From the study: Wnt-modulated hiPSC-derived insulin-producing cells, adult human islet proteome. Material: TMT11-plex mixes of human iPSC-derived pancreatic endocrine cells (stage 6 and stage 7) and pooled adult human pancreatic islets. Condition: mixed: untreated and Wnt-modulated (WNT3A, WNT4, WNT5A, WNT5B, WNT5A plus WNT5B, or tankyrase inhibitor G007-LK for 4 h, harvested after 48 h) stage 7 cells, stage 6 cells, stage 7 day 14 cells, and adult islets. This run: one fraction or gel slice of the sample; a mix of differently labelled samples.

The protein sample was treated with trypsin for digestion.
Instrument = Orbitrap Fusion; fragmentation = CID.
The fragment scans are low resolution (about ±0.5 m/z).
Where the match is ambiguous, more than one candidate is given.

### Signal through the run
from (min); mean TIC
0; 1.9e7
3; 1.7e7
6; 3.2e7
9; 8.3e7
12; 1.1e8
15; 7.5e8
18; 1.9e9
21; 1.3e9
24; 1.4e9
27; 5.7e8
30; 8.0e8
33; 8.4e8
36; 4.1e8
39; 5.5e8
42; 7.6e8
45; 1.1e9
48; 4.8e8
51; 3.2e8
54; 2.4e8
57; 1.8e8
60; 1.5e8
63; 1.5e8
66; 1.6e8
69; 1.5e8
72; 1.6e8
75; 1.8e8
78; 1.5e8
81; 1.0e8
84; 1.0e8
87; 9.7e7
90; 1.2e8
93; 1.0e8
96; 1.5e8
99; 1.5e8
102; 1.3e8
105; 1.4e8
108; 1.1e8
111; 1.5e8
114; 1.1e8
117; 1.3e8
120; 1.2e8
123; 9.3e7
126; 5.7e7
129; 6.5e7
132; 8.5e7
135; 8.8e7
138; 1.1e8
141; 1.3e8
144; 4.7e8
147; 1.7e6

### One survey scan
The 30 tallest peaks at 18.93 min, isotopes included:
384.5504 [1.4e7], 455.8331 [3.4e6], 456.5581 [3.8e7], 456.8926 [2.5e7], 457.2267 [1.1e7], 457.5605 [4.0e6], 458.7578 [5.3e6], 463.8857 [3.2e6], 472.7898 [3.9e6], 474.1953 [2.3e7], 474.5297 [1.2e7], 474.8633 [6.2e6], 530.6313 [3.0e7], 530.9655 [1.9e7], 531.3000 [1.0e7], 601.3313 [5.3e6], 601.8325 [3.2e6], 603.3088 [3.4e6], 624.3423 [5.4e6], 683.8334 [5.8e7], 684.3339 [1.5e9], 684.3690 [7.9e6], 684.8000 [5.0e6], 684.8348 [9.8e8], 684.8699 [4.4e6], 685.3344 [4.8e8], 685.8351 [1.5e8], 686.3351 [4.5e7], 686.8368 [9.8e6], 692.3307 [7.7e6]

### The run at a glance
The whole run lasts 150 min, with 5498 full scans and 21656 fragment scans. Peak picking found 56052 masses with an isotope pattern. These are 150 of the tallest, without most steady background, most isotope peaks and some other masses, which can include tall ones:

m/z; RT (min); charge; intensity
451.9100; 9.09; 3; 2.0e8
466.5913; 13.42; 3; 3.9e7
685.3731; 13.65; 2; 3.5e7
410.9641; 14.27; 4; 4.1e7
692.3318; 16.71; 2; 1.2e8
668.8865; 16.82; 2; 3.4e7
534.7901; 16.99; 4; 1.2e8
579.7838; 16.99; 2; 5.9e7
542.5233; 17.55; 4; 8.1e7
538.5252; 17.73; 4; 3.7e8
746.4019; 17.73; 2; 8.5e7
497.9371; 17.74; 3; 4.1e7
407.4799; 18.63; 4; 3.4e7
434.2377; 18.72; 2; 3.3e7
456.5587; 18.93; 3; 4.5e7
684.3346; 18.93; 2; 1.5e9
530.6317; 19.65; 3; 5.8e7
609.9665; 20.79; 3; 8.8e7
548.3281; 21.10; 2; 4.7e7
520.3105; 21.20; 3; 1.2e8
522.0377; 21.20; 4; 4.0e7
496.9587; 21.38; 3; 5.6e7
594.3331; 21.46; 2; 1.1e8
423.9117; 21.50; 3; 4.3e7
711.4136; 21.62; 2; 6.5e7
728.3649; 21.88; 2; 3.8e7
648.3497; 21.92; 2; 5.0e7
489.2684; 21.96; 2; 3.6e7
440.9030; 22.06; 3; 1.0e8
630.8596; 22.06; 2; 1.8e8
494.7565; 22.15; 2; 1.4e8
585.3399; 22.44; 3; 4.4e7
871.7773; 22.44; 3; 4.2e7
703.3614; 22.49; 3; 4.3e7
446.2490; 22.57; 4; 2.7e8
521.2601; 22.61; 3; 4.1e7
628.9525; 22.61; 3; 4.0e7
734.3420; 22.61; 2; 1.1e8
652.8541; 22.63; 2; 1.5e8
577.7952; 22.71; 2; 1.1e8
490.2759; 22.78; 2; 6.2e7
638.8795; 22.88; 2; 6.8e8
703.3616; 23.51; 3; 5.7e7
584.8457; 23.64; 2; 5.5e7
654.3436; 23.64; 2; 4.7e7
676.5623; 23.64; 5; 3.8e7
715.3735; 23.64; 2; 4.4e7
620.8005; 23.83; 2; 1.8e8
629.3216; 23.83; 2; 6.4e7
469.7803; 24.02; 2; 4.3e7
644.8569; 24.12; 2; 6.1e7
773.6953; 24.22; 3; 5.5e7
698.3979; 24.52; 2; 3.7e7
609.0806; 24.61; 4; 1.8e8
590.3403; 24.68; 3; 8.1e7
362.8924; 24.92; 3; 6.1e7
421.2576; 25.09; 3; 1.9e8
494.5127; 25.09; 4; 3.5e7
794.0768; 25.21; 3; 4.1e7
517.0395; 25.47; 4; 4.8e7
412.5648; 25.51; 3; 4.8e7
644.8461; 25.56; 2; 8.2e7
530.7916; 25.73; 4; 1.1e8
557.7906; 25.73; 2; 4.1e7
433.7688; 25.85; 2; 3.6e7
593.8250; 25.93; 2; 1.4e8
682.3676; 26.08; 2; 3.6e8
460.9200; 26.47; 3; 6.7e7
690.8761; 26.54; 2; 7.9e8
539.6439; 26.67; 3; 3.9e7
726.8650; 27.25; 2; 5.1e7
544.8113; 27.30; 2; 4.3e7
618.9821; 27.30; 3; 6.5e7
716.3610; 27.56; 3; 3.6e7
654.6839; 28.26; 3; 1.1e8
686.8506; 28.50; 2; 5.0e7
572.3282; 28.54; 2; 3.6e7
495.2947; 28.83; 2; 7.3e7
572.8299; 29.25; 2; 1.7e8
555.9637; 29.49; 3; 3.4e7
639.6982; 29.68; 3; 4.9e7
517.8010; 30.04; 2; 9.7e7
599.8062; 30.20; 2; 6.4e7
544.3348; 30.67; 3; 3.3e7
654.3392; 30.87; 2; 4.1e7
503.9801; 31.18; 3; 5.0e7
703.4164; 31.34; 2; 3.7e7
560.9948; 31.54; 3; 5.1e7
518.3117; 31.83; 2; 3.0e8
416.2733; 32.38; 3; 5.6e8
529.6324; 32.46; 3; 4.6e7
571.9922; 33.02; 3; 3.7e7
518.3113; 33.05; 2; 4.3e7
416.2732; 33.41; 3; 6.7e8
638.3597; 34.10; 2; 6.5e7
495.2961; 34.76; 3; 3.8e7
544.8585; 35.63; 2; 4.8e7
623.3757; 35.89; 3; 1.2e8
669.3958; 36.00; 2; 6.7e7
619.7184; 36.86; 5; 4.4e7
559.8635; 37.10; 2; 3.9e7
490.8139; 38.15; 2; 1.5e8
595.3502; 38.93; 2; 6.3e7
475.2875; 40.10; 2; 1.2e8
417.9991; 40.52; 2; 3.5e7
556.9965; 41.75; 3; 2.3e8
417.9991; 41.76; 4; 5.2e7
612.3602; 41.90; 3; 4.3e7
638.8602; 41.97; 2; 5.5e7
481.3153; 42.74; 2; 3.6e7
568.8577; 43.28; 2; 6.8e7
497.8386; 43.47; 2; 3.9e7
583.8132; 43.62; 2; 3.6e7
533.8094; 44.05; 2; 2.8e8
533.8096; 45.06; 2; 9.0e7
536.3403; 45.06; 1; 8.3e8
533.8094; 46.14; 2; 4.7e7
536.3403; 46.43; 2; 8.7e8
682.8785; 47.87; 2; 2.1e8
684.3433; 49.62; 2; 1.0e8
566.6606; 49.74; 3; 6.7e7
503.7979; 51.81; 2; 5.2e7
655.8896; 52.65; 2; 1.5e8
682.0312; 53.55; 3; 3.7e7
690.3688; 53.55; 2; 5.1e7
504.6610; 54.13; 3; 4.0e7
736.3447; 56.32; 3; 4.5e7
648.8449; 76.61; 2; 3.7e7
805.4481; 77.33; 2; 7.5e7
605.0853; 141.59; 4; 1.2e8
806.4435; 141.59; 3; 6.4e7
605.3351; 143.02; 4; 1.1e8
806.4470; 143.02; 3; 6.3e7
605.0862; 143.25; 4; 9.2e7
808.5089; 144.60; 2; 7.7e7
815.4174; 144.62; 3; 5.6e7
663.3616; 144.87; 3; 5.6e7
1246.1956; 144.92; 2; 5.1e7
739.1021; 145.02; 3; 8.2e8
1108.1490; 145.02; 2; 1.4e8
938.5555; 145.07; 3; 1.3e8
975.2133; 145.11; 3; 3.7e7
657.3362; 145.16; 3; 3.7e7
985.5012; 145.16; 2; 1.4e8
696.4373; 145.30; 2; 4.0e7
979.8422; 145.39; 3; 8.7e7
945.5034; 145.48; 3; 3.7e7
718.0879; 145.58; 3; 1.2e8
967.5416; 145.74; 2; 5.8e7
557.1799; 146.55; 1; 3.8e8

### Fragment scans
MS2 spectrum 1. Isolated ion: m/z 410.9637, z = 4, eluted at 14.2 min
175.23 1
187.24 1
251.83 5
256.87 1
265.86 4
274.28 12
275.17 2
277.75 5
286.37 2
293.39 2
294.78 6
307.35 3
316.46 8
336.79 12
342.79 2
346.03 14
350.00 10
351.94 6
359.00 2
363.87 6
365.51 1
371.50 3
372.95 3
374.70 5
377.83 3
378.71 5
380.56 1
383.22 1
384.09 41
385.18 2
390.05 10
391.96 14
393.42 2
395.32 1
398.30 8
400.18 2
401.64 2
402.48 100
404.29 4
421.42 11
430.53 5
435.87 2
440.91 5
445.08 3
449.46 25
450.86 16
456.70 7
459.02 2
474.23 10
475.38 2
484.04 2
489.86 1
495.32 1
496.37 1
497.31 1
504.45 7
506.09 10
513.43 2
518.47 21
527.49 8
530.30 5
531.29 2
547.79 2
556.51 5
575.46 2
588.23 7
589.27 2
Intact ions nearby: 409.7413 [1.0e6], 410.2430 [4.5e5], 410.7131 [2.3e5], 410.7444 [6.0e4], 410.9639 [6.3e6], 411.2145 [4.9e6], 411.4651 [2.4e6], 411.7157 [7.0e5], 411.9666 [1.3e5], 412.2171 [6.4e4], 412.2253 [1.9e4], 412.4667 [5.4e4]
Plausible peptides:
* (+229.16)-YHTIN(+0.98)GHNAEVR (0.95)
Source protein: Heterogeneous nuclear ribonucleoproteins A2/B1 (HNRNPA2B1, P22626)
Assigned peaks: y2 at 274.28 | b3(2+) at 316.46 | b8-18(3+) at 384.09 | b8(3+) at 390.05 | y7(2+) at 391.96 | y8(2+) at 449.46 | y4 at 474.23 | y4 M+1 at 475.38 | y9(2+) at 506.09 | b7-18(2+) at 518.47 | b7(2+) at 527.49 | b2 at 530.30 | b2 M+1 at 531.29 | y5 at 588.23 | y5 M+1 at 589.27

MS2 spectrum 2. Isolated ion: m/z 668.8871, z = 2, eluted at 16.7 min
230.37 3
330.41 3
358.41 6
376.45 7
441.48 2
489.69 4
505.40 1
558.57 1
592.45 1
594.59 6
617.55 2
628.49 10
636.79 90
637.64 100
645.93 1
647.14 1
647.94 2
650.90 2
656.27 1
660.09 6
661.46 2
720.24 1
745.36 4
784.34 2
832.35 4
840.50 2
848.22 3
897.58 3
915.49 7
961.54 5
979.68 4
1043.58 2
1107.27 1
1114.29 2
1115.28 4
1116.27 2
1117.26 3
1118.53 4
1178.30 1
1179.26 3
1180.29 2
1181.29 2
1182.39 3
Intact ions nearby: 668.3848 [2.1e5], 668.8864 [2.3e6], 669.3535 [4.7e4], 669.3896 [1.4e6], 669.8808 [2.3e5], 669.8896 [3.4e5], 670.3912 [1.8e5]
Plausible peptides:
* (+229.16)-QM(+15.99)SGAQIK(+229.16) (0.90)
Source protein: Poly(rC)-binding protein 2 (PCBP2, Q15366) (or a close relative)
Assigned peaks: a1 at 330.41 | y1 at 376.45 | y3 at 617.55 | precursor-18(2+) at 660.09 | y5 at 745.36 | y7 at 979.68

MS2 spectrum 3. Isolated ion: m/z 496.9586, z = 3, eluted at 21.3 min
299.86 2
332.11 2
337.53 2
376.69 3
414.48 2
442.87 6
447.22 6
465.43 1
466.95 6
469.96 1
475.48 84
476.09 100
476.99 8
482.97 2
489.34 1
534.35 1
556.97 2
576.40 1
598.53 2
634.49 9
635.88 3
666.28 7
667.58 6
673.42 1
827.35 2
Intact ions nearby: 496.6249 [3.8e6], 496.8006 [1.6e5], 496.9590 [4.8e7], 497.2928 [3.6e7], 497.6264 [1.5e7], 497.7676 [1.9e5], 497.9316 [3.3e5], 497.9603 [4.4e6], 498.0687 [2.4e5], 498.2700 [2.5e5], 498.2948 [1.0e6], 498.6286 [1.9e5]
Plausible peptides:
* (+229.16)-M(+15.99)ERPGPSLK(+229.16) (0.90)
Source protein: Inositol-3-phosphate synthase 1 (ISYNA1, Q9NPH2)
Assigned peaks: y4(2+) at 337.53 | y6(2+) at 414.48 | y8(2+) at 556.97 | a3 at 634.49 | y4 at 673.42

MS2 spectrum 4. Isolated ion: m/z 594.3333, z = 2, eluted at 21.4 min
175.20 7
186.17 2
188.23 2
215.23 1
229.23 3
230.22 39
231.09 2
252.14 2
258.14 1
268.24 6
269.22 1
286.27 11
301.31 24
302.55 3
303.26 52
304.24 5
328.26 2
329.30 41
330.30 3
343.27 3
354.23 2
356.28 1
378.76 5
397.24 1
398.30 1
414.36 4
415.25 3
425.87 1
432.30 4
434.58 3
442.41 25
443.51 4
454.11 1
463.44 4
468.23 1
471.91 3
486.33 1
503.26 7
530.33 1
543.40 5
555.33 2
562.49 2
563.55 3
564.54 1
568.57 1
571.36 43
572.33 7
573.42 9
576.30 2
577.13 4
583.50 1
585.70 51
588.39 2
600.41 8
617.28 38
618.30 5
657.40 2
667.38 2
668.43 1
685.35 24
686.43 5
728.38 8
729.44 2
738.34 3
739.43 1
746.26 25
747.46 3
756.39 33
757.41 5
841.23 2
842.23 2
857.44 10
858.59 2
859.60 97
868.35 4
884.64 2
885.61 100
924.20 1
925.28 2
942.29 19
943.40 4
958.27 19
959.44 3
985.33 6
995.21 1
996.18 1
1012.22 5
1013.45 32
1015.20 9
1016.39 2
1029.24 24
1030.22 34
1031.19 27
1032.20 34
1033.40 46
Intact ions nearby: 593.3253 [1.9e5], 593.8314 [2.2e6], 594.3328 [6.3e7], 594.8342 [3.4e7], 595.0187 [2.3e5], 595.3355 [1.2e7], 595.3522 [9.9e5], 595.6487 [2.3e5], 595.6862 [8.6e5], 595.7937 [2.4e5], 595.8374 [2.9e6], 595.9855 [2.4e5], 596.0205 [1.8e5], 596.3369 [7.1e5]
Plausible peptides:
* (+229.16)-VLENAEGAR (0.99)
Source protein: Stress-70 protein, mitochondrial (HSPA9, P38646)
Assigned peaks: y1 at 175.20 | y3-17 at 286.27 | a1 at 301.31 | y3 at 303.26 | b1 at 329.30 | a2 at 414.36 | y4 at 432.30 | b2 at 442.41 | b2 M+1 at 443.51 | y5 at 503.26 | a3 at 543.40 | b3 at 571.36 | b3 M+1 at 572.33 | precursor-18(2+) at 585.70 | y6 at 617.28 | y6 M+1 at 618.30 | a4 at 657.40 | b4-18 at 667.38 | b4 at 685.35 | b4 M+1 at 686.43 | b5-18 at 738.34 | y7 at 746.26 | y7 M+1 at 747.46 | b5 at 756.39 | b5 M+1 at 757.41 | a6 at 857.44 | y8 at 859.60 | b6-17 at 868.35 | b6 at 885.61 | b7 at 942.29 | b7 M+1 at 943.40 | b8 at 1013.45

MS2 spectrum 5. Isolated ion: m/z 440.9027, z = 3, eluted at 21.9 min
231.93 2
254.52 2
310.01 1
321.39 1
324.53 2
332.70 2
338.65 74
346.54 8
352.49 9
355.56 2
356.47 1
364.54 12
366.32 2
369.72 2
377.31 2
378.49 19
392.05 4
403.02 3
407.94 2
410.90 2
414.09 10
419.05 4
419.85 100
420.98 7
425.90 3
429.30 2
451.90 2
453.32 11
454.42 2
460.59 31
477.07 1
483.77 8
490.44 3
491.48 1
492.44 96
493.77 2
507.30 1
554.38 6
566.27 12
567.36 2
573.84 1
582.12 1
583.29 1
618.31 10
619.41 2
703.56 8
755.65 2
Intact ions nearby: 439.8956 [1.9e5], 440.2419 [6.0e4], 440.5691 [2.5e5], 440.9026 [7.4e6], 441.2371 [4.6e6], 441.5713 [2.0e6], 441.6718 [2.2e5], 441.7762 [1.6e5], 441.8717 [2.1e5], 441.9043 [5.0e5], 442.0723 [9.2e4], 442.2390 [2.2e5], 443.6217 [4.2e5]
Plausible peptides:
* (+229.16)-M(+15.99)LQHIDYR (0.99)
Source protein: Small nuclear ribonucleoprotein-associated proteins B and B' (SNRPB, P14678) (or a close relative)
Assigned peaks: y2 at 338.65 | y5(2+) at 352.49 | b1 at 377.31 | b4(2+) at 378.49 | b5-18(2+) at 425.90 | y3 at 453.32 | y3 M+1 at 454.42 | b2 at 490.44 | b2 M+1 at 491.48 | b6(2+) at 492.44 | y4 at 566.27 | y4 M+1 at 567.36 | b3 at 618.31 | b3 M+1 at 619.41 | y5 at 703.56 | b4 at 755.65

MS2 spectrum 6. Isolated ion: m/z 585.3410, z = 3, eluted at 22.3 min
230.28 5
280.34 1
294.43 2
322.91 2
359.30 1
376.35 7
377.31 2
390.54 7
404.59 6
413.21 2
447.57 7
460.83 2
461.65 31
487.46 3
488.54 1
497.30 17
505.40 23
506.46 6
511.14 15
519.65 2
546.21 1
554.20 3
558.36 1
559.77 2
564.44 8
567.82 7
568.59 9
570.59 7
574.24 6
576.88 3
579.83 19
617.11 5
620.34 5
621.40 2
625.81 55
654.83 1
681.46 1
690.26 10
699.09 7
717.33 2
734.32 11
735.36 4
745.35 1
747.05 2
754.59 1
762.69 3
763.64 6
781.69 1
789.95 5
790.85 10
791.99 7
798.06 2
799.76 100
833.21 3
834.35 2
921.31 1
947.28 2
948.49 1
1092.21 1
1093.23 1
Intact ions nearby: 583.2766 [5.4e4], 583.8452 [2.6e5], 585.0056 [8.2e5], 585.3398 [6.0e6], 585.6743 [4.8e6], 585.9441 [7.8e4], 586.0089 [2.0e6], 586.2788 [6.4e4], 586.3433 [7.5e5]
Plausible peptides:
* (+229.16)-K(+229.16)GYNVNDEK(+229.16) (0.99)
Source protein: Brain acid soluble protein 1 (BASP1, P80723)
Assigned peaks: y1 at 376.35 | y1 M+1 at 377.31 | b4(2+) at 461.65 | y2-18 at 487.46 | y2-18 M+1 at 488.54 | y2 at 505.40 | y2 M+1 at 506.46 | b5(2+) at 511.14 | b6(2+) at 567.82 | y3 at 620.34 | y3 M+1 at 621.40 | b7(2+) at 625.81 | b8(2+) at 690.26 | y4 at 734.32 | y4 M+1 at 735.36

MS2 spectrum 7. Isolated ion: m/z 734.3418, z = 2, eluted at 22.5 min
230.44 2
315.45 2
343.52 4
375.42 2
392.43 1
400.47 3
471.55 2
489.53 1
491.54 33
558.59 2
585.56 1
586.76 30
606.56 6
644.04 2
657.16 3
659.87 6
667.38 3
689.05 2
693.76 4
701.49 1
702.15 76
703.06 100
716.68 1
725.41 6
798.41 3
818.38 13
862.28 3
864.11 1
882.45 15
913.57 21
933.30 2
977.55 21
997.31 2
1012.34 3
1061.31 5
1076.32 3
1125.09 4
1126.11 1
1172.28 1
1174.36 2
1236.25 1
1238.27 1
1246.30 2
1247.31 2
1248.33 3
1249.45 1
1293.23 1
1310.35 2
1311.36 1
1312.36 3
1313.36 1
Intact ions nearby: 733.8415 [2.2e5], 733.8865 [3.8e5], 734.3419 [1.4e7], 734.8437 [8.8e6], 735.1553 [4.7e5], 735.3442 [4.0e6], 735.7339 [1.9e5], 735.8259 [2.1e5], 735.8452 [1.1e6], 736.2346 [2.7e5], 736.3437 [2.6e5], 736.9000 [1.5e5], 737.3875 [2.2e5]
Plausible peptides:
* (+229.16)-LGADM(+15.99)EDVC(+57.02)GR (0.99)
Source protein: Apolipoprotein E (APOE, P02649)
Assigned peaks: b1 at 343.52 | b2 at 400.47 | b3 at 471.55 | y4 at 491.54 | b4 at 586.76 | y5 at 606.56 | precursor-18(2+) at 725.41 | y7 at 882.45 | b7 at 977.55

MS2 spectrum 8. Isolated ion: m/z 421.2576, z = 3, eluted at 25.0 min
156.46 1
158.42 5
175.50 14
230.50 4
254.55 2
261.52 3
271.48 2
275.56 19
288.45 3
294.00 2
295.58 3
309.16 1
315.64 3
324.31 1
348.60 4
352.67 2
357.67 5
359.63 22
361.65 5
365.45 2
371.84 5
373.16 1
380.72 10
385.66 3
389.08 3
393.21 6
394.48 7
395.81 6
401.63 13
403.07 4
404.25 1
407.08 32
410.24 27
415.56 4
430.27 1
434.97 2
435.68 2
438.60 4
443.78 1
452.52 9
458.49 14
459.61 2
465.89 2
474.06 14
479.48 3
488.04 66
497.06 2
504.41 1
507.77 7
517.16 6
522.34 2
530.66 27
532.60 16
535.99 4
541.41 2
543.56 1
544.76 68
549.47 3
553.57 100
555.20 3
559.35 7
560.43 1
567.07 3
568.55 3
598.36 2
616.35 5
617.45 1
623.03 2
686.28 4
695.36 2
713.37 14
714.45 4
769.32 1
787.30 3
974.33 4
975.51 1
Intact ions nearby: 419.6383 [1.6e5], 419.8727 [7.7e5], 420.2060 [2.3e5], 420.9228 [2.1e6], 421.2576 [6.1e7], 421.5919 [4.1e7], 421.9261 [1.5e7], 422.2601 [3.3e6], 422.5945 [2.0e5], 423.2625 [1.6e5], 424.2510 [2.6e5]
Plausible peptides:
* (+229.16)-YRPGTVALR (0.99)
Source protein: Histone H3.3 (H3-3A, P84243) (or a close relative)
Assigned peaks: b2(2+) at 275.56 | b1 at 393.21 | b6(2+) at 452.52 | y4 at 458.49 | y4 M+1 at 459.61 | b7(2+) at 488.04 | b8(2+) at 544.76 | b2 at 549.47 | y5 at 559.35 | y5 M+1 at 560.43 | y6 at 616.35 | y6 M+1 at 617.45 | y7 at 713.37 | y7 M+1 at 714.45

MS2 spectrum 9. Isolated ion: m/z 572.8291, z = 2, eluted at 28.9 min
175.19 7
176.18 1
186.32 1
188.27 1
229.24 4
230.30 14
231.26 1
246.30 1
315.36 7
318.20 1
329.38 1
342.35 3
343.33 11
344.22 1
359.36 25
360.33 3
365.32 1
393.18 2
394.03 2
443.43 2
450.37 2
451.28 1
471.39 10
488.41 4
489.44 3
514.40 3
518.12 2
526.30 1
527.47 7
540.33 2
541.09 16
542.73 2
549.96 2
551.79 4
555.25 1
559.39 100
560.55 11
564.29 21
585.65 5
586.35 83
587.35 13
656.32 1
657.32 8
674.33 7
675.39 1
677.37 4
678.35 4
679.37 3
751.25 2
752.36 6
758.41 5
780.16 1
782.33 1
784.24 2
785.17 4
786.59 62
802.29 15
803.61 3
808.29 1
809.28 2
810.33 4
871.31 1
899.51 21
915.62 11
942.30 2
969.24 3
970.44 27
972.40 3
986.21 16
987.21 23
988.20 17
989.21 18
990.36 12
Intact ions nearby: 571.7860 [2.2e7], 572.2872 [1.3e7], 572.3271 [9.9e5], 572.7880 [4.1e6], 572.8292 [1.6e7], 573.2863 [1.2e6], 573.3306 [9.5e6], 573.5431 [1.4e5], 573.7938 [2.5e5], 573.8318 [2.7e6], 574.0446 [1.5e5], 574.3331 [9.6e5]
Plausible peptides:
* (+229.16)-LQDAEIAR (0.99)
Source protein: Protein S100-A6 (S100A6, P06703)
Assigned peaks: y1 at 175.19 | y2-17 at 229.24 | a1 at 315.36 | b1 at 343.33 | y3 at 359.36 | y3 M+1 at 360.33 | b2 at 471.39 | y4 at 488.41 | y5 at 559.39 | y5 M+1 at 560.55 | b3 at 586.35 | b3 M+1 at 587.35 | b4 or y6-17 at 657.32 | y6 at 674.33 | y6 M+1 at 675.39 | b5 at 786.59 | b6 at 899.51 | b7 at 970.44

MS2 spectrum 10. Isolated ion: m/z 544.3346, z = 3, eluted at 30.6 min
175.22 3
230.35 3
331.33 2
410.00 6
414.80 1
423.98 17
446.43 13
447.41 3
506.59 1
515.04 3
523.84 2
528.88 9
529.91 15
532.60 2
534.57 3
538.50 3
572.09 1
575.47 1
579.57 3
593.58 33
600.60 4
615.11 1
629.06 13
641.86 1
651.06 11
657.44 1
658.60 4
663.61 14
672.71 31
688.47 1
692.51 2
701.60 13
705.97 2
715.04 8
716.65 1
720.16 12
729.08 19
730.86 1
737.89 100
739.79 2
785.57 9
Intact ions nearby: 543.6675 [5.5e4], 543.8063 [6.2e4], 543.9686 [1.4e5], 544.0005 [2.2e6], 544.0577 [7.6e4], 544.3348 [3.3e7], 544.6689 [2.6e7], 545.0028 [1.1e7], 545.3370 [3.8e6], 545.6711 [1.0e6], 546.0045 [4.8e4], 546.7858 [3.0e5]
Plausible peptides:
* (+229.16)-TTGK(+229.16)PIEASIR (0.99)
Source protein: Annexin A6 (ANXA6, P08133)
Assigned peaks: y1 at 175.22 | b4(2+) at 423.98 | y4 at 446.43 | y4 M+1 at 447.41 | b6(2+) at 528.88 | precursor-18(3+) at 538.50 | b7(2+) at 593.58 | y9(2+) at 600.60 | b8(2+) at 629.06 | y10(2+) at 651.06 | b9-18(2+) at 663.61 | b9(2+) at 672.71 | b10-18(2+) at 720.16 | b10(2+) at 729.08 | y7 at 785.57

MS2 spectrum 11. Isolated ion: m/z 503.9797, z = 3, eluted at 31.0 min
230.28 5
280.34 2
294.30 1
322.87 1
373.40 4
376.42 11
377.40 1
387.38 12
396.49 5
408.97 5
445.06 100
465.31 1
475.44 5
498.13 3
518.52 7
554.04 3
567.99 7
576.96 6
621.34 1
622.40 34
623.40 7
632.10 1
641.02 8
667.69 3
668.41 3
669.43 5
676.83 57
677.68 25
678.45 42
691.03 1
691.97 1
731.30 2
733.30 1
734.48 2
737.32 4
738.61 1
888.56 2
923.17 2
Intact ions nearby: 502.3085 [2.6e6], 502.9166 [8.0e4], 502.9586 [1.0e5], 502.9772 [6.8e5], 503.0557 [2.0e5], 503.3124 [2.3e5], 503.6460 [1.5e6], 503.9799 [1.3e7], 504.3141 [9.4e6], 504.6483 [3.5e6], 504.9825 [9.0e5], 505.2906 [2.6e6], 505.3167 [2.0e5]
Plausible peptides:
* (+229.16)-K(+229.16)GEDFVK(+229.16) (0.99)
Source protein: Malate dehydrogenase, mitochondrial (MDH2, P40926)
Assigned peaks: y1 at 376.42 | y1 M+1 at 377.40 | b3(2+) at 387.38 | b4(2+) at 445.06 | y2 at 475.44 | precursor-18(3+) at 498.13 | b5(2+) at 518.52 | b6(2+) at 567.99 | y3 at 622.40 | y3 M+1 at 623.40 | y4 at 737.32 | b4 at 888.56

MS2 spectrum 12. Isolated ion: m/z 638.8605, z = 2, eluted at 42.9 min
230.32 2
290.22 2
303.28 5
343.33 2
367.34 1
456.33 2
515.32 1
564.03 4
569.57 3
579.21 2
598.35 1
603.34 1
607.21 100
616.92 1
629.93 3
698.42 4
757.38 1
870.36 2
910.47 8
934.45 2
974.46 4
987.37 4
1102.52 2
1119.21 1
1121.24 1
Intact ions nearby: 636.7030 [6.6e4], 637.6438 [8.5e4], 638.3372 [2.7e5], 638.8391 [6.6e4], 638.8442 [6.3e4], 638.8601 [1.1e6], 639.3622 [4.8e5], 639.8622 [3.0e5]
Plausible peptides:
* (+229.16)-LLIEM(+15.99)EQR (0.90)
Source protein: Creatine kinase B-type (CKB, P12277)
Assigned peaks: y2 at 303.28 | b2 at 456.33 | b3 at 569.57 | precursor-18(2+) at 629.93 | b4 at 698.42 | b6 at 974.46

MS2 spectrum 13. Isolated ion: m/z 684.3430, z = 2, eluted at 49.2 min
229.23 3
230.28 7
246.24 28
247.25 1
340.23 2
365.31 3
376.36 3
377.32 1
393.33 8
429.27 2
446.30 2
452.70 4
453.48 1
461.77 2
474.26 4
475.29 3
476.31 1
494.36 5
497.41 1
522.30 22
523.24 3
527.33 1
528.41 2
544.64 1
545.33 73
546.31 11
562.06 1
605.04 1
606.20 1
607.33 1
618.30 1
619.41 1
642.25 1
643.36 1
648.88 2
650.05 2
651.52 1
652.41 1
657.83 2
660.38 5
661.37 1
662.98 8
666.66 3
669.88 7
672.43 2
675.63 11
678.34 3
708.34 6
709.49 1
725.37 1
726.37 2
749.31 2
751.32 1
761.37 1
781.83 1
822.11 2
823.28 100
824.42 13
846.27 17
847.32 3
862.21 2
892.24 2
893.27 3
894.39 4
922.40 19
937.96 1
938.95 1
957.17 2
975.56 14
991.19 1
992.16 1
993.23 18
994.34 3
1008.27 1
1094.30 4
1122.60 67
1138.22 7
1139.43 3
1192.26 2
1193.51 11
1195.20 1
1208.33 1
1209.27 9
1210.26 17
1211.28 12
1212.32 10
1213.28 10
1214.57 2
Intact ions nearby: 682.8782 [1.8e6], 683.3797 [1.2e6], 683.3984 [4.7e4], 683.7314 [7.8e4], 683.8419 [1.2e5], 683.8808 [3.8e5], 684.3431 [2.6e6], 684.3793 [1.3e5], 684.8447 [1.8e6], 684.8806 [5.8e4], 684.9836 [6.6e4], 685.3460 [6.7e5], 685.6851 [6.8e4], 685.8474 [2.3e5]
Plausible peptides:
* (+229.16)-YEWDVAEAR (0.99)
Source protein: Elongation factor 2 (EEF2, P13639)
Assigned peaks: y2-17 at 229.23 | y2 at 246.24 | a1 at 365.31 | b1 at 393.33 | y4 at 446.30 | a2 at 494.36 | b2 at 522.30 | b2 M+1 at 523.24 | y5 at 545.33 | y5 M+1 at 546.31 | y6 at 660.38 | y6 M+1 at 661.37 | precursor-18(2+) at 675.63 | b3 at 708.34 | b3 M+1 at 709.49 | b4 at 823.28 | b4 M+1 at 824.42 | y7 at 846.27 | y7 M+1 at 847.32 | a5 at 894.39 | b5 at 922.40 | y8 at 975.56 | b6 at 993.23 | b6 M+1 at 994.34 | b7 at 1122.60 | b8 at 1193.51

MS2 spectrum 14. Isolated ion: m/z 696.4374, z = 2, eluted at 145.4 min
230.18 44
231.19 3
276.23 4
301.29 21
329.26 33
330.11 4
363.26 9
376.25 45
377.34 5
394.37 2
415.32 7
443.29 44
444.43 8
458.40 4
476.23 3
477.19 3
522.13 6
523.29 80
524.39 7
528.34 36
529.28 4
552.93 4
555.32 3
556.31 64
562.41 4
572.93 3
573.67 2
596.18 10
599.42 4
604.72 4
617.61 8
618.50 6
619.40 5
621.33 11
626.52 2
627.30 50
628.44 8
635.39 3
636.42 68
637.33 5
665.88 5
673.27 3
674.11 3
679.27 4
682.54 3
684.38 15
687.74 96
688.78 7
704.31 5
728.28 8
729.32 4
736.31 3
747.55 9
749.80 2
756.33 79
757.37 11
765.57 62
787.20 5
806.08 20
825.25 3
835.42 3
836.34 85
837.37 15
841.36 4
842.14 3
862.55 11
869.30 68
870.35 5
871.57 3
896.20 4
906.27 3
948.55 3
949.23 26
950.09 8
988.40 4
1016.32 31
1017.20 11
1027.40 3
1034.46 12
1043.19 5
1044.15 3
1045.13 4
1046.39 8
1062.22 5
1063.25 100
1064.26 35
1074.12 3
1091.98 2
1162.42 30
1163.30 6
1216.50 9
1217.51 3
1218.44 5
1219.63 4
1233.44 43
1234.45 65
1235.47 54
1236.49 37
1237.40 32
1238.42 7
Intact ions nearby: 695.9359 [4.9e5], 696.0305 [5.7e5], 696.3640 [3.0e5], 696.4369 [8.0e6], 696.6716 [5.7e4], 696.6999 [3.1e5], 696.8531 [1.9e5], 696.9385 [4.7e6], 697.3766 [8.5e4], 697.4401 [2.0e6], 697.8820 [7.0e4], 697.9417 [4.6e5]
Plausible peptides:
* (+229.16)-VNLAELFK(+229.16) (0.99)
Source protein: Peroxiredoxin-5, mitochondrial (PRDX5, P30044)
Assigned peaks: a1 at 301.29 | b1 at 329.26 | y1 at 376.25 | y1 M+1 at 377.34 | a2 at 415.32 | b2 at 443.29 | b2 M+1 at 444.43 | y2 at 523.29 | y2 M+1 at 524.39 | a3 at 528.34 | b3 at 556.31 | b4 at 627.30 | b4 M+1 at 628.44 | y3 at 636.42 | y3 M+1 at 637.33 | precursor-18(2+) at 687.74 | b5 at 756.33 | b5 M+1 at 757.37 | y4 at 765.57 | y5 at 836.34 | y5 M+1 at 837.37 | b6 at 869.30 | b6 M+1 at 870.35 | y6 at 949.23 | y6 M+1 at 950.09

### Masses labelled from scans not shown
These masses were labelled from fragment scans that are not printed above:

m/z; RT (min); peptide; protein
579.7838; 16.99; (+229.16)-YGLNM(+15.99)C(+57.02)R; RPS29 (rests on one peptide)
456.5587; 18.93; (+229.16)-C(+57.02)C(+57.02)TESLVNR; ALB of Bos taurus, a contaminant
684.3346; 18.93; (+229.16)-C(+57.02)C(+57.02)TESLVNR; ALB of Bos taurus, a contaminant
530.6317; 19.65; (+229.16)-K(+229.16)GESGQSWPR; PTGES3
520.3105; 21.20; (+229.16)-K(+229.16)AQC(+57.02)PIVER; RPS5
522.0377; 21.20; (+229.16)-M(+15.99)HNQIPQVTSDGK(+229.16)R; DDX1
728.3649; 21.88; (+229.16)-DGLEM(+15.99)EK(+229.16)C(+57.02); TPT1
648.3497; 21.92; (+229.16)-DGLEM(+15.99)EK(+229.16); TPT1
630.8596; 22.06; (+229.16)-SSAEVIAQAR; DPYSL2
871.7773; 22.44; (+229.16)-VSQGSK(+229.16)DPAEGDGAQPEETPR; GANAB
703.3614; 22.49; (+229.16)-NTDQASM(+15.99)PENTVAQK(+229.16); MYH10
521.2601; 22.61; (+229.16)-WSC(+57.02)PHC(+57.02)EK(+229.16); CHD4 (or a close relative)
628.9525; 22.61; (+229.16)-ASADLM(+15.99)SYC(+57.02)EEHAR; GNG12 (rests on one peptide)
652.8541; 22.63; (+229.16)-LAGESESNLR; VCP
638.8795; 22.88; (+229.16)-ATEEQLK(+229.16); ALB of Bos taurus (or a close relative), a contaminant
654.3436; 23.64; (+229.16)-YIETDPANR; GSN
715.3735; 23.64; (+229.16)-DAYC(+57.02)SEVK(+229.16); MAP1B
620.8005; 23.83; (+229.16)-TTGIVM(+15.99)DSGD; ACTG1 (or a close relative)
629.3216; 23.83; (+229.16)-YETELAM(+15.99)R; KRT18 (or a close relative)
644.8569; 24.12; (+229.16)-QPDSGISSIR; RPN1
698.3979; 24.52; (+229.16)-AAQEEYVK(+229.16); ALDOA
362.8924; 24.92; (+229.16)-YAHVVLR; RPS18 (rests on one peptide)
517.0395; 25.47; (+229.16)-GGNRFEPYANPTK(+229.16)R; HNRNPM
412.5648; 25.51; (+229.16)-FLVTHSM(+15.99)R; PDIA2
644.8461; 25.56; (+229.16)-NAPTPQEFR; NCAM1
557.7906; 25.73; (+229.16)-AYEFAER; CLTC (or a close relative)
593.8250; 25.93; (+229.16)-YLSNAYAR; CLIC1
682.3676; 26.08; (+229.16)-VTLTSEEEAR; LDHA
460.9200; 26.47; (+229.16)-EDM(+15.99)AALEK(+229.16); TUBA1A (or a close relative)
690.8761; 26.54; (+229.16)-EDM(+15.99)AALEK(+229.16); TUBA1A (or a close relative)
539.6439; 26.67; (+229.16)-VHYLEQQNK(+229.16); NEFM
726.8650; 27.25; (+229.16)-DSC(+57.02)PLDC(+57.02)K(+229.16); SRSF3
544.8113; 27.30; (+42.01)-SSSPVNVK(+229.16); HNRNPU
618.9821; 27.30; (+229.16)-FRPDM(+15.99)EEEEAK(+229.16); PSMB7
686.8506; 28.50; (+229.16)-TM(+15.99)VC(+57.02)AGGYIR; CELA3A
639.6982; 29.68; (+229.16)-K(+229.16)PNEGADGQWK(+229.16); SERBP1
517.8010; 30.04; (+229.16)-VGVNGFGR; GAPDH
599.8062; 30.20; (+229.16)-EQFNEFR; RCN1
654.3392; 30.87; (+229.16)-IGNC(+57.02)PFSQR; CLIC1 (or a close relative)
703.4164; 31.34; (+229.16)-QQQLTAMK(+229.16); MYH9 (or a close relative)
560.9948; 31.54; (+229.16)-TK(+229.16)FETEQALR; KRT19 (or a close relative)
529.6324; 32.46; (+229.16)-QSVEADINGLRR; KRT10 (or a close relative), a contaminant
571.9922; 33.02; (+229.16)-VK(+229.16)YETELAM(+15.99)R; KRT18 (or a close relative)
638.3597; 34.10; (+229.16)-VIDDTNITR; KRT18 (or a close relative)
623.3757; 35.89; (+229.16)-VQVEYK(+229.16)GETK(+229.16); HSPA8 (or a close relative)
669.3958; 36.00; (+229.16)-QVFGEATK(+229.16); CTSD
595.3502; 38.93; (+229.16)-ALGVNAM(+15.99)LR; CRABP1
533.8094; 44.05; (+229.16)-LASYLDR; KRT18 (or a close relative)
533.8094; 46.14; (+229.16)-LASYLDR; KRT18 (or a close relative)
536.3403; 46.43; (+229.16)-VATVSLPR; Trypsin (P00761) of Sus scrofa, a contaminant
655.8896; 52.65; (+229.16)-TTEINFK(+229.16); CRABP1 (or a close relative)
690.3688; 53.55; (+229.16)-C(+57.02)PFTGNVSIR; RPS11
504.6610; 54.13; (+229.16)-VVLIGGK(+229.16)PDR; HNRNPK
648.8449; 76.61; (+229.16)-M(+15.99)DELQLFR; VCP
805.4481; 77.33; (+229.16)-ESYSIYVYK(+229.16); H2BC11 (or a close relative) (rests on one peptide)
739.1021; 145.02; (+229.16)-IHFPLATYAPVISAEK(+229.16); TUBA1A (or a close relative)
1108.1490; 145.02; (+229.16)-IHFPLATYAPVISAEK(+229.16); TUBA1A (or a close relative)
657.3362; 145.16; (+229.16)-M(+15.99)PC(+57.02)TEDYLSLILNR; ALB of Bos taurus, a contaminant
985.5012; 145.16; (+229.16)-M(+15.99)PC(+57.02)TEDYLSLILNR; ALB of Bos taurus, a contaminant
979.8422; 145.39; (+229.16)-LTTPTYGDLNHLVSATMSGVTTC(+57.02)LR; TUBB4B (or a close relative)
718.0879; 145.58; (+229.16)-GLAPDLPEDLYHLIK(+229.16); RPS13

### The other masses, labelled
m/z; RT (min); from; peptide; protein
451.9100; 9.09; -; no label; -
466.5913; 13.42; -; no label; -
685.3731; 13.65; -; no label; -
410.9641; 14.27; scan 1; (+229.16)-YHTIN(+0.98)GHNAEVR; HNRNPA2B1
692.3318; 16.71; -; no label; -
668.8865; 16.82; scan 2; (+229.16)-QM(+15.99)SGAQIK(+229.16); PCBP2 (or a close relative)
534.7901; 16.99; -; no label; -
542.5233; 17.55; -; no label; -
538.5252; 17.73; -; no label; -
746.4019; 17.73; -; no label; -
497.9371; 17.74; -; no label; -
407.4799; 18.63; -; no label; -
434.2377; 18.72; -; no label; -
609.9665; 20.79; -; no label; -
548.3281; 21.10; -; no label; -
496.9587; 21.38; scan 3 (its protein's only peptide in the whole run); (+229.16)-M(+15.99)ERPGPSLK(+229.16); ISYNA1 (rests on one peptide)
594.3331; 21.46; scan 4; (+229.16)-VLENAEGAR; HSPA9
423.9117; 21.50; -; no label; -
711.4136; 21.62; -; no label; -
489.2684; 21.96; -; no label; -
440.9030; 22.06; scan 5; (+229.16)-M(+15.99)LQHIDYR; SNRPB (or a close relative)
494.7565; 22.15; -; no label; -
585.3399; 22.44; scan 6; (+229.16)-K(+229.16)GYNVNDEK(+229.16); BASP1
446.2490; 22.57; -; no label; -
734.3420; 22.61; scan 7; (+229.16)-LGADM(+15.99)EDVC(+57.02)GR; APOE
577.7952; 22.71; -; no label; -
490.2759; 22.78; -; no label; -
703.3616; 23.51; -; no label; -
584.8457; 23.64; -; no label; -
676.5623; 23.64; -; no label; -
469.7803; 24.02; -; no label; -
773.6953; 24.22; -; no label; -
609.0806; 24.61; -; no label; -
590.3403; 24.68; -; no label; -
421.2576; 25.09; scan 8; (+229.16)-YRPGTVALR; H3-3A (or a close relative)
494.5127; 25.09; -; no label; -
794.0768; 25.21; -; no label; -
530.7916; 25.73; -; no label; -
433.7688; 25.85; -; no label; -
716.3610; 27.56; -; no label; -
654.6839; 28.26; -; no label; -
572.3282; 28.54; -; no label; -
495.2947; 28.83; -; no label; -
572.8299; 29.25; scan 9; (+229.16)-LQDAEIAR; S100A6
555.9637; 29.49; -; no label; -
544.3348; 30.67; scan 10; (+229.16)-TTGK(+229.16)PIEASIR; ANXA6
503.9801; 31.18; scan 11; (+229.16)-K(+229.16)GEDFVK(+229.16); MDH2
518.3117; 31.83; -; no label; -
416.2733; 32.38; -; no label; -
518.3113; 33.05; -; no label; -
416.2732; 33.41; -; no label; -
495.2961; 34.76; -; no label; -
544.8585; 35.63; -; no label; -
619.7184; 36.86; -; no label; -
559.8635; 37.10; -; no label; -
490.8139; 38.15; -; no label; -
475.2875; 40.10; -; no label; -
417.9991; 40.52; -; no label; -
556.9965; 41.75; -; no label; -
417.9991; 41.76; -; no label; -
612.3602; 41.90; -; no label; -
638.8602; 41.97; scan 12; (+229.16)-LLIEM(+15.99)EQR; CKB
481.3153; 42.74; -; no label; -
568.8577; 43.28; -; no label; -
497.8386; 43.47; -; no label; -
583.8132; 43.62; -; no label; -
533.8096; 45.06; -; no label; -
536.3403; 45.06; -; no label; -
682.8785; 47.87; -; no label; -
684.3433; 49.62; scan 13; (+229.16)-YEWDVAEAR; EEF2
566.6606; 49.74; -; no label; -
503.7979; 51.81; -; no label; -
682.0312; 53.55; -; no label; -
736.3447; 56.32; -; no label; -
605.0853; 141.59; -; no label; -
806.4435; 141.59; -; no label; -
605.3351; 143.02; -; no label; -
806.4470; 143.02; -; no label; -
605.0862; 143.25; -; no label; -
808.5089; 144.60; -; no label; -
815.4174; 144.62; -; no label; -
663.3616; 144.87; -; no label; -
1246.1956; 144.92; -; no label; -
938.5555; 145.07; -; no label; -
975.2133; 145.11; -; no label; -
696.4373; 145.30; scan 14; (+229.16)-VNLAELFK(+229.16); PRDX5
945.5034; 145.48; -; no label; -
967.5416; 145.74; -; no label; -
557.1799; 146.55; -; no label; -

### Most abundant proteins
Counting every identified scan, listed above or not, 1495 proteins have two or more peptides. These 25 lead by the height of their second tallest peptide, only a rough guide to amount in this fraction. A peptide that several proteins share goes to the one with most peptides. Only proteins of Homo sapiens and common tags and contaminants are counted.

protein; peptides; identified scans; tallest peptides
Tubulin alpha-1A chain (TUBA1A, Q71U36) (or a close relative); 14; 26; 8.2e8 7.9e8 4.3e6
Albumin (ALB, P02769, Bos taurus), a common contaminant; 40; 68; 1.5e9 6.8e8 1.4e8
Actin, cytoplasmic 2 (ACTG1, P63261) (or a close relative); 21; 56; 1.5e9 1.8e8 3.4e7
Elongation factor 2 (EEF2, P13639); 13; 21; 1.1e8 1.0e8 3.0e7
Stress-70 protein, mitochondrial (HSPA9, P38646); 9; 14; 1.1e8 9.3e7 1.3e7
Keratin, type I cytoskeletal 18 (KRT18, P05783); 10; 14; 2.8e8 6.5e7 6.4e7
Cellular retinoic acid-binding protein 1 (CRABP1, P29762); 5; 7; 1.5e8 6.3e7 6.6e5
Chloride intracellular channel protein 1 (CLIC1, O00299); 3; 3; 1.4e8 4.1e7 4.0e6
Translationally-controlled tumor protein (TPT1, P13693); 4; 10; 5.0e7 3.8e7 3.7e6
Transitional endoplasmic reticulum ATPase (VCP, P55072); 12; 16; 1.5e8 3.7e7 6.3e6
Annexin A6 (ANXA6, P08133); 5; 6; 5.5e7 3.3e7 1.3e6
Dihydropyrimidinase-related protein 2 (DPYSL2, Q16555); 4; 24; 1.8e8 3.2e7 7.1e6
Clathrin heavy chain 1 (CLTC, Q00610); 17; 22; 4.1e7 3.2e7 2.4e7
Heat shock cognate 71 kDa protein (HSPA8, P11142); 15; 20; 1.2e8 2.8e7 2.2e7
Neutral alpha-glucosidase AB (GANAB, Q14697); 7; 7; 4.2e7 2.6e7 1.6e6
Keratin, type I cytoskeletal 19 (KRT19, P08727); 11; 14; 5.1e7 2.5e7 2.2e6
Microtubule-associated protein 1B (MAP1B, P46821); 11; 11; 4.4e7 2.5e7 1.1e7
Heterogeneous nuclear ribonucleoprotein U (HNRNPU, Q00839); 10; 10; 4.3e7 2.4e7 7.3e6
Keratin, type II cytoskeletal 8 (KRT8, P05787); 18; 40; 1.5e8 2.2e7 1.5e7
Gelsolin (GSN, P06396); 6; 6; 4.7e7 2.2e7 1.8e6
Cytoplasmic dynein 1 heavy chain 1 (DYNC1H1, Q14204); 25; 32; 2.3e7 1.9e7 1.3e7
Fibrillin-2 (FBN2, P35556); 14; 18; 2.0e7 1.9e7 5.5e6
2',3'-cyclic-nucleotide 3'-phosphodiesterase (CNP, P09543); 4; 6; 2.4e7 1.9e7 1.9e6
Heterogeneous nuclear ribonucleoproteins A2/B1 (HNRNPA2B1, P22626); 4; 5; 4.1e7 1.9e7 8.9e5
Fructose-bisphosphate aldolase A (ALDOA, P04075); 8; 9; 3.7e7 1.8e7 2.0e6